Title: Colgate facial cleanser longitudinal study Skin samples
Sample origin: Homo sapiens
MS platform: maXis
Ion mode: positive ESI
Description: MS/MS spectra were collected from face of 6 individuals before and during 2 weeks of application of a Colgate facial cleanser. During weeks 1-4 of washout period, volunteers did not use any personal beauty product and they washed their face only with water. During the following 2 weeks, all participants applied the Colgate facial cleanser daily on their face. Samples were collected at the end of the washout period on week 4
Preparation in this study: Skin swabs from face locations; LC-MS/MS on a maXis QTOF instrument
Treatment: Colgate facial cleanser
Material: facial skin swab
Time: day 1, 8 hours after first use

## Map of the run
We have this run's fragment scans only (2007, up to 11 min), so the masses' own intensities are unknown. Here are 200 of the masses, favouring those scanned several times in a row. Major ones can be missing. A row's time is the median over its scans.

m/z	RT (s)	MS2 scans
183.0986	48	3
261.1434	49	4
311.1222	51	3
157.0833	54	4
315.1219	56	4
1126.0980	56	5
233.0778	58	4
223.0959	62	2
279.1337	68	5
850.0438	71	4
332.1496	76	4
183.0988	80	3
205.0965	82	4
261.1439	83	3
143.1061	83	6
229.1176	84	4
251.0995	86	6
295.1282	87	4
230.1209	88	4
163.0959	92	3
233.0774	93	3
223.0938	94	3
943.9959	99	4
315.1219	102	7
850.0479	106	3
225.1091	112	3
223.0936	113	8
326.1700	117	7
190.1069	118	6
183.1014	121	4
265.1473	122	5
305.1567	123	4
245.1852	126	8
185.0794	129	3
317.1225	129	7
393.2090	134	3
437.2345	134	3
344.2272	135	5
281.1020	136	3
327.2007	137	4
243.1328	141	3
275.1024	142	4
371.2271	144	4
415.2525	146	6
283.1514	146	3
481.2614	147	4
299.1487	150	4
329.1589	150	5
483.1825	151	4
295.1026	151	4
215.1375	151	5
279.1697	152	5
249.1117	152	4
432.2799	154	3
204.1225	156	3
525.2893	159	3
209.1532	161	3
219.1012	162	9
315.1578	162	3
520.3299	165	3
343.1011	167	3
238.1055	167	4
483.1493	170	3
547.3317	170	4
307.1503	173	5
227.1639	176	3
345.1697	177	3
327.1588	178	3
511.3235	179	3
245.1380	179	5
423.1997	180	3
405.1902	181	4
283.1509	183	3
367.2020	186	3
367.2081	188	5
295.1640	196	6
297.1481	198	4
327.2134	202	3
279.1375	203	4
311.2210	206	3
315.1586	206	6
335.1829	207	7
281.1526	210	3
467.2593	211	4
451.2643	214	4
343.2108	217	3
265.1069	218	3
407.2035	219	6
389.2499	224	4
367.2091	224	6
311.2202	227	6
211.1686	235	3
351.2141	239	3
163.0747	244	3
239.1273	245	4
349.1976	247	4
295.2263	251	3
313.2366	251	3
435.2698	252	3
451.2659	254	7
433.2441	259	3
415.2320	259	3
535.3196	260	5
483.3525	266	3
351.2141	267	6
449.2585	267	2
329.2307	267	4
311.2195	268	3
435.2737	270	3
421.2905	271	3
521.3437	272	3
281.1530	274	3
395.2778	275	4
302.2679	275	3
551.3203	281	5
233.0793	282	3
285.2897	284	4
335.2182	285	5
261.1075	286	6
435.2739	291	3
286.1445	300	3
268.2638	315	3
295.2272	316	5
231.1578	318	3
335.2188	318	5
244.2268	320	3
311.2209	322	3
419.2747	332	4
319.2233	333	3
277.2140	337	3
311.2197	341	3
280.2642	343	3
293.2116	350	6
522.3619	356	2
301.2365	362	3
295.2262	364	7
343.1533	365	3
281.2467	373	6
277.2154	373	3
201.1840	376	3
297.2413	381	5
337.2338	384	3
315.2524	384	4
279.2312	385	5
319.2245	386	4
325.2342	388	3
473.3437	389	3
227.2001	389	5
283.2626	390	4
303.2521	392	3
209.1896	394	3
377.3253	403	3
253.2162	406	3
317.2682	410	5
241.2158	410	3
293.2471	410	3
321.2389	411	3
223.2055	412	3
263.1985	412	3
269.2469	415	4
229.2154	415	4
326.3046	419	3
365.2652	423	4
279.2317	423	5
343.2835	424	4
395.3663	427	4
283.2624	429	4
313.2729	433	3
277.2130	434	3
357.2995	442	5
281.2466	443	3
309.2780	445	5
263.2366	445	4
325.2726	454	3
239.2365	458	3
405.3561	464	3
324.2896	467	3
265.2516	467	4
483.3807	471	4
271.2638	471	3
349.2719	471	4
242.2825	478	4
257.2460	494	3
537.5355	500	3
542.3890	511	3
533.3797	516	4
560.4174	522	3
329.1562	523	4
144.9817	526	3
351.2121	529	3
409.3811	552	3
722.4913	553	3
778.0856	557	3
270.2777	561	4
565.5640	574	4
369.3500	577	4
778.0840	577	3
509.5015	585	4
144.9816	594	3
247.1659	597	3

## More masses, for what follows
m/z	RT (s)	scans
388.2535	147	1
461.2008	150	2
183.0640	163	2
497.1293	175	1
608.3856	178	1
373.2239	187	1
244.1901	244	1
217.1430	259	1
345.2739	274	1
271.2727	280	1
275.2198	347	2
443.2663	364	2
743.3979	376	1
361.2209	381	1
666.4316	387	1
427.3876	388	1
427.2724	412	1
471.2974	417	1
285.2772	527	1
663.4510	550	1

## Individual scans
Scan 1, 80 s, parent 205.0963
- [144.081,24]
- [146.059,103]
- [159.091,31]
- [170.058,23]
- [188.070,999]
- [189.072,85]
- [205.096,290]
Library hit: Tryptophan; C11H12N2O2; [M+H]+; NC(Cc1c[nH]c2ccccc12)C(=O)O. The spectrum does not separate it from O=C(O)CNCc1c[nH]c2ccccc12. Compound class: Organoheterocyclic compounds > Indoles and derivatives.
Peak formulas, by exact mass: 205.096: C11H13N2O2+ (precursor) | 188.070: C11H10NO2+ loss of NH3 | 159.091: C10H11N2+ loss of CH2O2 | 146.059: C9H8NO+ loss of C2H5NO | 144.081: C10H10N+ loss of CH3NO2

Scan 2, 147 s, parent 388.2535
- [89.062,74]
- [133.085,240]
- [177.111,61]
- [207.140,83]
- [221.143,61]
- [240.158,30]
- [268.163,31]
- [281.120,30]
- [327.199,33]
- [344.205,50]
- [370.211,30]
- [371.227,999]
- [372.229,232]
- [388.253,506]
[M+NH4]+ of C16H34O9, probably Octaethylene glycol, OCCOCCOCCOCCOCCOCCOCCOCCO. Class: Organooxygen compounds. A better scan would help confirm this.
Possible structures for C16H34O9 [M+NH4]+ (probability): Octaethylene glycol, OCCOCCOCCOCCOCCOCCOCCOCCO 0.85 | none of these 0.15
Peak formulas, by exact mass: 388.253: C16H38NO9+ (precursor) | 371.227: C16H35O9+ loss of NH3 | 177.111: C8H17O4+ | 133.085: C6H13O3+

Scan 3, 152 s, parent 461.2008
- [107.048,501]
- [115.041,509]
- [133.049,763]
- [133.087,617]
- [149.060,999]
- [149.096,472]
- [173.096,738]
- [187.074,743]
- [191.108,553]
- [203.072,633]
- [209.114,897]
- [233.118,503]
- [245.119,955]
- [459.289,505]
Likely CC(CCc1ccc(O)cc1)OC1OC(COC2OCC(O)(CO)C2O)C(O)C(O)C1O or a close isomer (C21H32O11, [M+H]+).

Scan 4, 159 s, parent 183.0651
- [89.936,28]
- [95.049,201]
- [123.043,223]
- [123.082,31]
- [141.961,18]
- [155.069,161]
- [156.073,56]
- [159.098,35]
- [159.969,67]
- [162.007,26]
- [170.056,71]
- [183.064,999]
[M+H]+ of C9H10O4, probably Syringaldehyde, COc1cc(C=O)cc(OC)c1O. Class: Phenols.
Possible structures for C9H10O4 [M+H]+ (probability): Syringaldehyde, COc1cc(C=O)cc(OC)c1O 0.77 | none of these 0.23
Peak formulas, by exact mass: 183.064: C9H11O4+ (precursor) | 155.069: C8H11O3+ loss of CO | 123.043: C7H7O2+ loss of C2H4O2 | 95.049: C6H7O+ loss of C3H4O3

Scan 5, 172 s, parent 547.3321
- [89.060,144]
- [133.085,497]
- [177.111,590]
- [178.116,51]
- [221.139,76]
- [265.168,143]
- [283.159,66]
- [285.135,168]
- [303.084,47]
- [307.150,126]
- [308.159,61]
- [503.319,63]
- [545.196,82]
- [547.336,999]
[M+H]+ of C24H50O13, probably dodecaethylene glycol, OCCOCCOCCOCCOCCOCCOCCOCCOCCOCCOCCOCCO. A better scan would help confirm this.
Possible structures for C24H50O13 [M+H]+ (probability): dodecaethylene glycol, OCCOCCOCCOCCOCCOCCOCCOCCOCCOCCOCCOCCO 0.77 | OCCOCCOCCOCCOCCOCCCCOCCOCCOCCOCCOCCOO 0.07 | none of these 0.16
Peak formulas, by exact mass: 547.336: C24H51O13+ (precursor) | 285.135: C14H21O6+ | 221.139: C10H21O5+ | 177.111: C8H17O4+ | 133.085: C6H13O3+ | 89.060: C4H9O2+

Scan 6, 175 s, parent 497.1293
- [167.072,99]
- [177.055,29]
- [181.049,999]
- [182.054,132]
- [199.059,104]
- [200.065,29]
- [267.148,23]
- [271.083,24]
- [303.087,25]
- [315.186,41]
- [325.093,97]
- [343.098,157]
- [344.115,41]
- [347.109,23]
[M+H]+ of C22H24O13; a weak lead is COc1cc(C(=O)OCC2OC(Oc3cc(C(=O)O)ccc3O)C(O)C(O)C2O)cc(OC)c1O or something close to it. Class: Tannins.
Peak formulas, by exact mass: 325.093: C15H17O8+ loss of C7H8O5 | 199.059: C9H11O5+ | 181.049: C9H9O4+

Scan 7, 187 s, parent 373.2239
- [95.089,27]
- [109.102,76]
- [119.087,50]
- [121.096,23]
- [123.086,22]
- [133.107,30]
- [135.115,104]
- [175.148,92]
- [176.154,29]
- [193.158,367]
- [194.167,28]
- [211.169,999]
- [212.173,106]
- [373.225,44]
[M+H]+ of C19H32O7; a weak lead is CC1=C(CCC(C)OC2OC(CO)C(O)C(O)C2O)C(C)(C)CC(=O)C1 or something close to it. Class: Fatty Acyls.
Peak formulas, by exact mass: 373.225: C19H33O7+ (precursor) | 211.169: C13H23O2+ loss of C6H10O5 | 193.158: C13H21O+ loss of C6H12O6 | 175.148: C13H19+ loss of C6H14O7 | 135.115: C10H15+ | 109.102: C8H13+

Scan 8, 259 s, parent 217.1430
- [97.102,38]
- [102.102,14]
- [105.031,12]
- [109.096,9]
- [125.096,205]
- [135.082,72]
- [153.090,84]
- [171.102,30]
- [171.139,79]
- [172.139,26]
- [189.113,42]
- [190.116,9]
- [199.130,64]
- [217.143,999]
Tentatively azelaic acid monoethyl ester, CCOC(=O)CCCCCCCC(=O)O (C11H20O4, [M+H]+).
Possible structures for C11H20O4 [M+H]+ (probability): azelaic acid monoethyl ester, CCOC(=O)CCCCCCCC(=O)O 0.51 | Undecanedioic acid, O=C(O)CCCCCCCCCC(=O)O 0.03 | none of these 0.46
Peak formulas, by exact mass: 217.143: C11H21O4+ (precursor) | 189.113: C9H17O4+ loss of C2H4 | 171.139: C10H19O2+ loss of CH2O2 | 171.102: C9H15O3+ loss of C2H6O | 153.090: C9H13O2+ | 125.096: C8H13O+ loss of C3H8O3 | 97.102: C7H13+ loss of C4H8O4

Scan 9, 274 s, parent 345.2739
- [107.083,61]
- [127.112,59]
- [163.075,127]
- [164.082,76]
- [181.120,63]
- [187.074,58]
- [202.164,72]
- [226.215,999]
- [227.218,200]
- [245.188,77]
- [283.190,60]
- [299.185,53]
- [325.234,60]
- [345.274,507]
[M+H]+ of C18H36N2O4; a weak lead is CCCCCCCCCCCC(=O)NCCN(CCO)CC(=O)O or something close to it. A better scan would help confirm this.
Peak formulas, by exact mass: 345.274: C18H37N2O4+ (precursor) | 245.188: C17H25O+ | 226.215: C14H28NO+ loss of C4H9NO3 | 163.075: C10H11O2+ | 127.112: C8H15O+

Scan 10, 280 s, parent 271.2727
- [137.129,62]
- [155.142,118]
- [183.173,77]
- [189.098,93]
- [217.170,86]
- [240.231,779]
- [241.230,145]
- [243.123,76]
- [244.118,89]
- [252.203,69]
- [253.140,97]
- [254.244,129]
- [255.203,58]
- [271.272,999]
[M+H]+ of C16H34N2O; a weak lead is putrescine-C12:0, CCCCCCCCCCCC(=O)NCCCCN or something close to it.
Peak formulas, by exact mass: 271.272: C16H35N2O+ (precursor) | 240.231: C15H30NO+ loss of CH5N | 183.173: C12H23O+ loss of C4H12N2 | 155.142: C10H19O+ loss of C6H16N2

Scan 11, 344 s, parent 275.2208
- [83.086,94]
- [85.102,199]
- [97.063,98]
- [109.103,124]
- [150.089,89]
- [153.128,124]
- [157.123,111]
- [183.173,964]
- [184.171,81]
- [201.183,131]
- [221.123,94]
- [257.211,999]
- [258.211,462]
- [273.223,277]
Tentatively the lipid MG 12:0 (C15H30O4, [M+H]+).
Peak formulas, by exact mass: 257.211: C15H29O3+ loss of H2O | 201.183: C12H25O2+ loss of C3H6O2 | 183.173: C12H23O+ loss of C3H8O3 | 157.123: C9H17O2+ loss of C6H14O2 | 85.102: C6H13+ loss of C9H18O4 | 83.086: C6H11+ loss of C9H20O4

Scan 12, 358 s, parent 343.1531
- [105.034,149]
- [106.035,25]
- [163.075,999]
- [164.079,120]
Tentatively Di(propylene glycol) dibenzoate, CC(COCC(C)OC(=O)c1ccccc1)OC(=O)c1ccccc1 (C20H22O5, [M+H]+). Class: Benzene and substituted derivatives.
Possible structures for C20H22O5 [M+H]+ (probability): Di(propylene glycol) dibenzoate, CC(COCC(C)OC(=O)c1ccccc1)OC(=O)c1ccccc1 0.61 | 2-(2-benzoyloxypropoxy)propyl benzoate, CC(COC(=O)c1ccccc1)OCC(C)OC(=O)c1ccccc1 0.11 | 3-(3-benzoyloxypropoxy)propyl benzoate, O=C(OCCCOCCCOC(=O)c1ccccc1)c1ccccc1 0.10 | 2-(1-benzoyloxypropan-2-yloxy)propyl benzoate, CC(COC(=O)c1ccccc1)OC(C)COC(=O)c1ccccc1 0.09 | none of these 0.09
Peak formulas, by exact mass: 163.075: C10H11O2+ loss of C10H12O3 | 105.034: C7H5O+

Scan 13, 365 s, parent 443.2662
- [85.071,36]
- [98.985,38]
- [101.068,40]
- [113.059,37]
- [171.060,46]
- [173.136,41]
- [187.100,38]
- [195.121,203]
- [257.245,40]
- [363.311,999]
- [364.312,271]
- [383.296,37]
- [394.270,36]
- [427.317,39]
[M+H]+ of C20H42O8S; a weak lead is CCCCCCCCCCCCOCCOCCOCCOCCOS(=O)(=O)O or something close to it. A better scan would help confirm this.
Peak formulas, by exact mass: 363.311: C20H43O5+ loss of SO3 | 173.136: C10H21S+

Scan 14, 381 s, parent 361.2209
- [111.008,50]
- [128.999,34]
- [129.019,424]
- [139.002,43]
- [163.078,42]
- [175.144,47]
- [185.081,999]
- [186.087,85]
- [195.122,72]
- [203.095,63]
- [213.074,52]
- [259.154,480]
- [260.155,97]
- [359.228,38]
[M+H]+ of C18H32O7, probably Tributyl citrate, CCCCOC(=O)CC(O)(CC(=O)OCCCC)C(=O)OCCCC. Class: Carboxylic acids and derivatives.
Possible structures for C18H32O7 [M+H]+ (probability): Tributyl citrate, CCCCOC(=O)CC(O)(CC(=O)OCCCC)C(=O)OCCCC 0.83 | none of these 0.17
Peak formulas, by exact mass: 259.154: C13H23O5+ loss of C5H10O2 | 195.122: C8H19O5+ loss of C10H14O2 | 185.081: C9H13O4+ loss of C9H20O3 | 129.019: C5H5O4+ | 111.008: C5H3O3+

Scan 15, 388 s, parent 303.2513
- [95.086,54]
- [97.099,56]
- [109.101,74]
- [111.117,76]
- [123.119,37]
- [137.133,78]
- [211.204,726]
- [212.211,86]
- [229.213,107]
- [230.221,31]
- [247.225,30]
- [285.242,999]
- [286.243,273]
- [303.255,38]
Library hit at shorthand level: MG 14:0 | C17H34O4 | [M+H]+. Belongs to monoacylglycerol.
Peak formulas, by exact mass: 303.255: C17H35O4+ (precursor) | 285.242: C17H33O3+ loss of H2O | 247.225: C14H31O3+ loss of C3H4O | 211.204: C14H27O+ loss of C3H8O3 | 137.133: C10H17+ | 111.117: C8H15+ loss of C9H20O4 | 109.101: C8H13+ | 95.086: C7H11+

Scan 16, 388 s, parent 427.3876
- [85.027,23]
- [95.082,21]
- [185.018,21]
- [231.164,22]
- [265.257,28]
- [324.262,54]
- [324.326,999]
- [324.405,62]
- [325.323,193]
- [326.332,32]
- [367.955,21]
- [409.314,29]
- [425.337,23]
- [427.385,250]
[M+H]+ of C25H50N2O3; a weak lead is carboxymethyl-dimethyl-[3-(octadecanoylamino)propyl]azanium, CCCCCCCCCCCCCCCCCC(=O)NCCC[N+](C)(C)CC(=O)[O-] or something close to it. A better scan would help confirm this.
Peak formulas, by exact mass: 427.385: C25H51N2O3+ (precursor) | 325.323: C20H41N2O+ loss of C5H10O2 | 324.326: C21H42NO+ loss of C4H9NO2

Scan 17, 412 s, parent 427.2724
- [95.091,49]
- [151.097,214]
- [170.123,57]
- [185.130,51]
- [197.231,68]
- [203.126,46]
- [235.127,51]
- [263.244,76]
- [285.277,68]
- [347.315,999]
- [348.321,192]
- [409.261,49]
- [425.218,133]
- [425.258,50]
Likely 2-[2-(2-tetradecoxyethoxy)ethoxy]ethyl hydrogen sulfate, CCCCCCCCCCCCCCOCCOCCOCCOS(=O)(=O)O or a close isomer (C20H42O7S, [M+H]+).
Peak formulas, by exact mass: 409.261: C20H41O6S+ loss of H2O | 347.315: C20H43O4+ loss of SO3 | 285.277: C18H37O2+ loss of C2H6O5S | 151.097: C6H15O4+

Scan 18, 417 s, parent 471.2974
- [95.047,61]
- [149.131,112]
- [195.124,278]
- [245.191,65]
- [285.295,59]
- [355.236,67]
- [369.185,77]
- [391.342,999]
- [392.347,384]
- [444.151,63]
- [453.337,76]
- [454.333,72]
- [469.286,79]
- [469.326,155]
[M+H]+ of C22H46O8S; a weak lead is CCCCCCCCCCCCCCOCCOCCOCCOCCOS(=O)(=O)O or something close to it. Class: Organic sulfuric acids and derivatives. A better scan would help confirm this.
Peak formulas, by exact mass: 391.342: C22H47O5+ loss of SO3 | 195.124: C8H19O5+

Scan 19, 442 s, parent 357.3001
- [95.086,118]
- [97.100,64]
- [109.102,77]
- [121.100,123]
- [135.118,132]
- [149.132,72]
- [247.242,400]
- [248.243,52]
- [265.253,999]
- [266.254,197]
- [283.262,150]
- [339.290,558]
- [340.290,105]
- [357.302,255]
Tentative: MG 18:1 (C21H40O4, [M+H]+). Compound class: monoacylglycerol.
Peak formulas, by exact mass: 357.302: C21H41O4+ (precursor) | 339.290: C21H39O3+ loss of H2O | 283.262: C18H35O2+ loss of C3H6O2 | 265.253: C18H33O+ loss of C3H8O3 | 247.242: C18H31+ | 149.132: C11H17+ | 121.100: C9H13+ | 109.102: C8H13+ | 97.100: C7H13+ | 95.086: C7H11+

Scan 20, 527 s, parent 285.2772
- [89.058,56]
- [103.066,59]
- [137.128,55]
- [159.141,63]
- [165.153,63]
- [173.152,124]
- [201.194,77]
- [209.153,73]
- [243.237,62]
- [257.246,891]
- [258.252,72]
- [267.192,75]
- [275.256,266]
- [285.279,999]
[M+H]+ of C18H36O2; a weak lead is ethyl hexadecanoate, CCCCCCCCCCCCCCCC(=O)OCC or something close to it. Class: Fatty Acyls.
Possible structures for C18H36O2 [M+H]+ (probability): ethyl hexadecanoate, CCCCCCCCCCCCCCCC(=O)OCC 0.34 | stearic acid, CCCCCCCCCCCCCCCCCC(=O)O 0.06 | none of these 0.60
Peak formulas, by exact mass: 285.279: C18H37O2+ (precursor) | 257.246: C16H33O2+ loss of C2H4 | 173.152: C10H21O2+ loss of C8H16

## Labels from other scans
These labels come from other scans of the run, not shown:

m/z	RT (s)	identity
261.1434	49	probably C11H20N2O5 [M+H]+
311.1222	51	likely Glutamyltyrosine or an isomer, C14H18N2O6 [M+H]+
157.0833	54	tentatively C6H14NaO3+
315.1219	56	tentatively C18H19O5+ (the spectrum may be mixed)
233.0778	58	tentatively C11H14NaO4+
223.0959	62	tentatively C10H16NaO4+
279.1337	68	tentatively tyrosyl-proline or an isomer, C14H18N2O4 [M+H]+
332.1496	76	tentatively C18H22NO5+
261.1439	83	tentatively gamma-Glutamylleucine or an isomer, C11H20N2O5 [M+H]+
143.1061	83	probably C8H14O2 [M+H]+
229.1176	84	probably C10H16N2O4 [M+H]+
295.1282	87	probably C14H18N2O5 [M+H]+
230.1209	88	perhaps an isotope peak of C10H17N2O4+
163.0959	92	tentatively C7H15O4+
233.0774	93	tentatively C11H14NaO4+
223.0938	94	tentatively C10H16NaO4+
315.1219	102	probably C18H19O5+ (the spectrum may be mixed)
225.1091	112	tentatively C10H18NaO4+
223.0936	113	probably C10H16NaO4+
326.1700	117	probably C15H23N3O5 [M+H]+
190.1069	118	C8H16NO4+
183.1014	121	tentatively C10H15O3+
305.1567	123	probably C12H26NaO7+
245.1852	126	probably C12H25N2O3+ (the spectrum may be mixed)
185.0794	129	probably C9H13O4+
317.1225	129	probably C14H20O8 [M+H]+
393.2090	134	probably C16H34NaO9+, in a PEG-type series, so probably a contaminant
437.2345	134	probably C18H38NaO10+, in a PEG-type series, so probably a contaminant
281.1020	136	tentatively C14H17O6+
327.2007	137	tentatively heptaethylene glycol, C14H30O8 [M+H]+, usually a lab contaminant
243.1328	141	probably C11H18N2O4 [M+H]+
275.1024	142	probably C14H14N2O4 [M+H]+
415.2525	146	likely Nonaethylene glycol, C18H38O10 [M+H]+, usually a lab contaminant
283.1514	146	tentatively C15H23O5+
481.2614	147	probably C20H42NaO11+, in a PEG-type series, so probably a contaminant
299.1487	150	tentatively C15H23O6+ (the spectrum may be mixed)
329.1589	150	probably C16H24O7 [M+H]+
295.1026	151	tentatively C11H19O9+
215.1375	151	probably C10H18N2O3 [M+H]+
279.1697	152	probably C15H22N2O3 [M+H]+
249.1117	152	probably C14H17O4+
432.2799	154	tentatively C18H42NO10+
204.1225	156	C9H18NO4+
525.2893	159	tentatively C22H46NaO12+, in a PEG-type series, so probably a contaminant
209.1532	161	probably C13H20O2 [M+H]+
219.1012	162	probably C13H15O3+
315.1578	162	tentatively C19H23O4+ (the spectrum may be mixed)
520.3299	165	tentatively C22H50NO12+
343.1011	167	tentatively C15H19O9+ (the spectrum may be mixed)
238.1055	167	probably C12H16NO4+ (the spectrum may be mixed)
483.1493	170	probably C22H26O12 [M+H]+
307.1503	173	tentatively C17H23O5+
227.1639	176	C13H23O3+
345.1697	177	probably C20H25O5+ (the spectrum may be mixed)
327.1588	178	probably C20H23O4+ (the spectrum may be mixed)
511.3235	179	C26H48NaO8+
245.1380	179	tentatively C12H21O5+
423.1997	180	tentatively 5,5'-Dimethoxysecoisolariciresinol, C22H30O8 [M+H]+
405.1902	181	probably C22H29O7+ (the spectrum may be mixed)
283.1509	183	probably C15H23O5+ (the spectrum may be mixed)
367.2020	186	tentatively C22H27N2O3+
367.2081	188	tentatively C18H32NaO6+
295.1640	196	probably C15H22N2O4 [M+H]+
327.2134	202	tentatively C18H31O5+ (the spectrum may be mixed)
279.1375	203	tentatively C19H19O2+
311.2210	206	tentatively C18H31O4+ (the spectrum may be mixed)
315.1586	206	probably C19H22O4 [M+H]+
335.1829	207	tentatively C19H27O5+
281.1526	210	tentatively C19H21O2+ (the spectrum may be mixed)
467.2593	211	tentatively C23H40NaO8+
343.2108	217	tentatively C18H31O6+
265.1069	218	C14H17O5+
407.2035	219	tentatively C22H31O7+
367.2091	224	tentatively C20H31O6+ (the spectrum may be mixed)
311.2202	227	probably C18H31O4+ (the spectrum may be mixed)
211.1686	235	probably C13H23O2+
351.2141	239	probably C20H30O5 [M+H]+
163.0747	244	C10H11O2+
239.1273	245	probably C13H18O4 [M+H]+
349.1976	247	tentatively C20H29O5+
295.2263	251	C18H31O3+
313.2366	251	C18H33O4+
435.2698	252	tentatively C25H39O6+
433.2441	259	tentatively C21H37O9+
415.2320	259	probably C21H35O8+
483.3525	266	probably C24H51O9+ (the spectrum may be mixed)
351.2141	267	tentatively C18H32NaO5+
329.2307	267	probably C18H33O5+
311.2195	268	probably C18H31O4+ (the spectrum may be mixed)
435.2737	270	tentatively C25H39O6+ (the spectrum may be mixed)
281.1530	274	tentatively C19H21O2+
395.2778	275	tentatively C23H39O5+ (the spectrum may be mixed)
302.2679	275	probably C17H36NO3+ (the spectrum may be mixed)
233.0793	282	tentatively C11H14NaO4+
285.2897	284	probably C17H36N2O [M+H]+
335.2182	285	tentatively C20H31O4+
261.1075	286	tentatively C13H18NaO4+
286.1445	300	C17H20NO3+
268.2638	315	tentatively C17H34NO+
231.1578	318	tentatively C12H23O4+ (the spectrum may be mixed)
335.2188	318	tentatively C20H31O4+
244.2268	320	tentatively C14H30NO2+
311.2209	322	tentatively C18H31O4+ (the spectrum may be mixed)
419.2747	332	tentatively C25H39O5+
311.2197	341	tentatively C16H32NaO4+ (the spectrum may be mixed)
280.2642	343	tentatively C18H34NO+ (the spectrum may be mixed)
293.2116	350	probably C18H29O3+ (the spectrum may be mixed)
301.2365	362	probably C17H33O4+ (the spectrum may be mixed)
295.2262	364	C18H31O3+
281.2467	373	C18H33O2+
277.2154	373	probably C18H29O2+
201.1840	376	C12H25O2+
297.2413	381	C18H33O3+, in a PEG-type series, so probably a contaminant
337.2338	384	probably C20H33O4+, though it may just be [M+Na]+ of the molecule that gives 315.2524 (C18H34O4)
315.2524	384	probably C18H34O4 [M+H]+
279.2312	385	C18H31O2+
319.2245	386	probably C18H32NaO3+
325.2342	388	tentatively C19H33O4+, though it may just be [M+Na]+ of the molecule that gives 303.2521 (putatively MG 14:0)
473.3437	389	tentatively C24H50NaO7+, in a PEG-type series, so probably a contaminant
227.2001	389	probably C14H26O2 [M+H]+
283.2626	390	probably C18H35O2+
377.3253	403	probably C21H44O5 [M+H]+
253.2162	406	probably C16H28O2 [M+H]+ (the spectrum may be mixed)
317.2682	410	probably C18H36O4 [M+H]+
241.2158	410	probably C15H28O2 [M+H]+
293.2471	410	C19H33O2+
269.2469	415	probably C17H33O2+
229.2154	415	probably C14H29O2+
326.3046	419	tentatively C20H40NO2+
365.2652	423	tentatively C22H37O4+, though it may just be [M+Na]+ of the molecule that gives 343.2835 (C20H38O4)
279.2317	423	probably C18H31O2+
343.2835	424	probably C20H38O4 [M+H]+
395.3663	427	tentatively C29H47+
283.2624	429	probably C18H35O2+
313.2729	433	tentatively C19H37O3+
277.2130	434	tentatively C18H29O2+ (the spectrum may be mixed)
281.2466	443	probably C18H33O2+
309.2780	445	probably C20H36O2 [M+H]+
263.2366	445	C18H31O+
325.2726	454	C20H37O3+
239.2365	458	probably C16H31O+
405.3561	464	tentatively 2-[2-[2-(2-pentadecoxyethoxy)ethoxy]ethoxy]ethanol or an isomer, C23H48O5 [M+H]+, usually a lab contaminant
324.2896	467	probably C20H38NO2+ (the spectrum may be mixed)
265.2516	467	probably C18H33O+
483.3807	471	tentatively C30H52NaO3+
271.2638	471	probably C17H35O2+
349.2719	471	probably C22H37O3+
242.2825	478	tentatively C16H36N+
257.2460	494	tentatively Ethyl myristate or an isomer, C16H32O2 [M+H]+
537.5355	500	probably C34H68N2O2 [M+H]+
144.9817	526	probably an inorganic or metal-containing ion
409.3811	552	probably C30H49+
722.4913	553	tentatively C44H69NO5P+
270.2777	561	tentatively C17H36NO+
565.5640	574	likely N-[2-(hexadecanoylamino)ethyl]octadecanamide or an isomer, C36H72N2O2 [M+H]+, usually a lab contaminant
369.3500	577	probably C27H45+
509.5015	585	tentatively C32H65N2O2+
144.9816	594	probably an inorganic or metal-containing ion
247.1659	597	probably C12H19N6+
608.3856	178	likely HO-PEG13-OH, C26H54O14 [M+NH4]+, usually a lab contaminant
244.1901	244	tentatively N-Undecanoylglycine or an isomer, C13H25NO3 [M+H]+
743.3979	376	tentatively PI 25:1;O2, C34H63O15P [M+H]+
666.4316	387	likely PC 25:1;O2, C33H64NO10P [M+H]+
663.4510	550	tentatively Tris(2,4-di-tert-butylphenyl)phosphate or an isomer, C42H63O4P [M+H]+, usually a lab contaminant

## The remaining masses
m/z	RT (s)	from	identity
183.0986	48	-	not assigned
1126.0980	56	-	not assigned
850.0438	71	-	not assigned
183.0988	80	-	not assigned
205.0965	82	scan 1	putatively Tryptophan or an isomer, C11H12N2O2 [M+H]+
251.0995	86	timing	probably [M+Na]+ of the molecule that gives 229.1176 (C10H16N2O4)
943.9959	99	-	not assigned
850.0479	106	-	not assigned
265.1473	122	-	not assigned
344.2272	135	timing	probably [M+NH4]+ of the molecule that gives 327.2007 (tentatively heptaethylene glycol), usually a lab contaminant
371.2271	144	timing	probably [M+H]+ of the molecule that gives 388.2535 (likely Octaethylene glycol), usually a lab contaminant
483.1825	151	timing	probably [M+Na]+ of the molecule that gives 461.2008 (C21H32O11)
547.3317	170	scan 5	likely dodecaethylene glycol, C24H50O13 [M+H]+, usually a lab contaminant
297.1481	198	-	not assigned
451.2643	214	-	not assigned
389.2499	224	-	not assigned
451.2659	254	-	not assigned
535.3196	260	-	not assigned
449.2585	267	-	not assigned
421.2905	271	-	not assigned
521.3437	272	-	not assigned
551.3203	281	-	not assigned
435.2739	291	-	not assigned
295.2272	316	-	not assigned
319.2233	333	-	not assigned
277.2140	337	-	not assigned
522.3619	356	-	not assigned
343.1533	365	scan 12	tentatively Di(propylene glycol) dibenzoate, C20H22O5 [M+H]+, usually a lab contaminant
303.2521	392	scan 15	putatively MG 14:0, C17H34O4 [M+H]+
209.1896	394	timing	probably [M+H-H2O]+ of the molecule that gives 227.2001 (C14H26O2)
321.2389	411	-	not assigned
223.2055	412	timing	probably [M+H-H2O]+ of the molecule that gives 241.2158 (C15H28O2)
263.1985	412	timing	probably [M+Na]+ of the molecule that gives 241.2158 (C15H28O2)
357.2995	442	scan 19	tentatively MG 18:1 or an isomer, C21H40O4 [M+H]+
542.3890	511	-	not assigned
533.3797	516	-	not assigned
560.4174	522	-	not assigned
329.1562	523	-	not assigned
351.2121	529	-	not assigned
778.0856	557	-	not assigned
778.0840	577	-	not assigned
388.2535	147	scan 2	likely Octaethylene glycol, C16H34O9 [M+NH4]+, usually a lab contaminant
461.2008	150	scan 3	likely CC(CCc1ccc(O)cc1)OC1OC(COC2OCC(O)(CO)C2O)C(O)C(O)C1O or an isomer, C21H32O11 [M+H]+
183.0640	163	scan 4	likely Syringaldehyde, C9H10O4 [M+H]+
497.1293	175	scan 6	tentatively COc1cc(C(=O)OCC2OC(Oc3cc(C(=O)O)ccc3O)C(O)C(O)C2O)cc(OC)c1O or an isomer, C22H24O13 [M+H]+
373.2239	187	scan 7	tentatively CC1=C(CCC(C)OC2OC(CO)C(O)C(O)C2O)C(C)(C)CC(=O)C1 or an isomer, C19H32O7 [M+H]+
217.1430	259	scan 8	tentatively azelaic acid monoethyl ester, C11H20O4 [M+H]+
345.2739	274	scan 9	tentatively CCCCCCCCCCCC(=O)NCCN(CCO)CC(=O)O or an isomer, C18H36N2O4 [M+H]+, usually a lab contaminant
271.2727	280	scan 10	tentatively putrescine-C12:0 or an isomer, C16H34N2O [M+H]+
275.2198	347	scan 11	tentatively MG 12:0, C15H30O4 [M+H]+
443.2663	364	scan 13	tentatively CCCCCCCCCCCCOCCOCCOCCOCCOS(=O)(=O)O or an isomer, C20H42O8S [M+H]+, usually a lab contaminant
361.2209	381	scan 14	likely Tributyl citrate, C18H32O7 [M+H]+, usually a lab contaminant
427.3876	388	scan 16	tentatively carboxymethyl-dimethyl-[3-(octadecanoylamino)propyl]azanium or an isomer, C25H50N2O3 [M+H]+, usually a lab contaminant
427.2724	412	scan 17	likely 2-[2-(2-tetradecoxyethoxy)ethoxy]ethyl hydrogen sulfate or an isomer, C20H42O7S [M+H]+, usually a lab contaminant
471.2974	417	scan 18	tentatively CCCCCCCCCCCCCCOCCOCCOCCOCCOS(=O)(=O)O or an isomer, C22H46O8S [M+H]+, usually a lab contaminant
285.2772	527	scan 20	tentatively ethyl hexadecanoate or an isomer, C18H36O2 [M+H]+

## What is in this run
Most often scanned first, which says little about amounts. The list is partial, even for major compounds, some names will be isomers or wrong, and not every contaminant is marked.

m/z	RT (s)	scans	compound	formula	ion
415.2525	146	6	likely Nonaethylene glycol, usually a lab contaminant	C18H38O10	[M+H]+
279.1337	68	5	tentatively tyrosyl-proline or an isomer	C14H18N2O4	[M+H]+
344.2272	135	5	tentatively heptaethylene glycol, usually a lab contaminant	C14H30O8	probably [M+NH4]+
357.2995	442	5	tentatively MG 18:1 or an isomer	C21H40O4	[M+H]+
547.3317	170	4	likely dodecaethylene glycol, usually a lab contaminant	C24H50O13	[M+H]+
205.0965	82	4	putatively Tryptophan or an isomer	C11H12N2O2	[M+H]+
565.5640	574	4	likely N-[2-(hexadecanoylamino)ethyl]octadecanamide or an isomer, usually a lab contaminant	C36H72N2O2	[M+H]+
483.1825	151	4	likely CC(CCc1ccc(O)cc1)OC1OC(COC2OCC(O)(CO)C2O)C(O)C(O)C1O or an isomer	C21H32O11	probably [M+Na]+
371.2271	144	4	likely Octaethylene glycol, usually a lab contaminant	C16H34O9	probably [M+H]+
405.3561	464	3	tentatively 2-[2-[2-(2-pentadecoxyethoxy)ethoxy]ethoxy]ethanol or an isomer, usually a lab contaminant	C23H48O5	[M+H]+
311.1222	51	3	likely Glutamyltyrosine or an isomer	C14H18N2O6	[M+H]+
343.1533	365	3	tentatively Di(propylene glycol) dibenzoate, usually a lab contaminant	C20H22O5	[M+H]+
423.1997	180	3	tentatively 5,5'-Dimethoxysecoisolariciresinol	C22H30O8	[M+H]+
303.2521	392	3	putatively MG 14:0	C17H34O4	[M+H]+
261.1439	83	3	tentatively gamma-Glutamylleucine or an isomer	C11H20N2O5	[M+H]+
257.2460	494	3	tentatively Ethyl myristate or an isomer	C16H32O2	[M+H]+
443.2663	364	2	tentatively CCCCCCCCCCCCOCCOCCOCCOCCOS(=O)(=O)O or an isomer, usually a lab contaminant	C20H42O8S	[M+H]+
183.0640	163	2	likely Syringaldehyde	C9H10O4	[M+H]+
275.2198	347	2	tentatively MG 12:0	C15H30O4	[M+H]+
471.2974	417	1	tentatively CCCCCCCCCCCCCCOCCOCCOCCOCCOS(=O)(=O)O or an isomer, usually a lab contaminant	C22H46O8S	[M+H]+
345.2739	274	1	tentatively CCCCCCCCCCCC(=O)NCCN(CCO)CC(=O)O or an isomer, usually a lab contaminant	C18H36N2O4	[M+H]+
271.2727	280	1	tentatively putrescine-C12:0 or an isomer	C16H34N2O	[M+H]+
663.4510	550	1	tentatively Tris(2,4-di-tert-butylphenyl)phosphate or an isomer, usually a lab contaminant	C42H63O4P	[M+H]+
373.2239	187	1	tentatively CC1=C(CCC(C)OC2OC(CO)C(O)C(O)C2O)C(C)(C)CC(=O)C1 or an isomer	C19H32O7	[M+H]+
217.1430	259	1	tentatively azelaic acid monoethyl ester	C11H20O4	[M+H]+
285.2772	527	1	tentatively ethyl hexadecanoate or an isomer	C18H36O2	[M+H]+
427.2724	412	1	likely 2-[2-(2-tetradecoxyethoxy)ethoxy]ethyl hydrogen sulfate or an isomer, usually a lab contaminant	C20H42O7S	[M+H]+
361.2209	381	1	likely Tributyl citrate, usually a lab contaminant	C18H32O7	[M+H]+
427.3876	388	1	tentatively carboxymethyl-dimethyl-[3-(octadecanoylamino)propyl]azanium or an isomer, usually a lab contaminant	C25H50N2O3	[M+H]+
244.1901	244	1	tentatively N-Undecanoylglycine or an isomer	C13H25NO3	[M+H]+
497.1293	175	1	tentatively COc1cc(C(=O)OCC2OC(Oc3cc(C(=O)O)ccc3O)C(O)C(O)C2O)cc(OC)c1O or an isomer	C22H24O13	[M+H]+
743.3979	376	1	tentatively PI 25:1;O2	C34H63O15P	[M+H]+
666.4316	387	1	likely PC 25:1;O2	C33H64NO10P	[M+H]+
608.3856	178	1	likely HO-PEG13-OH, usually a lab contaminant	C26H54O14	[M+NH4]+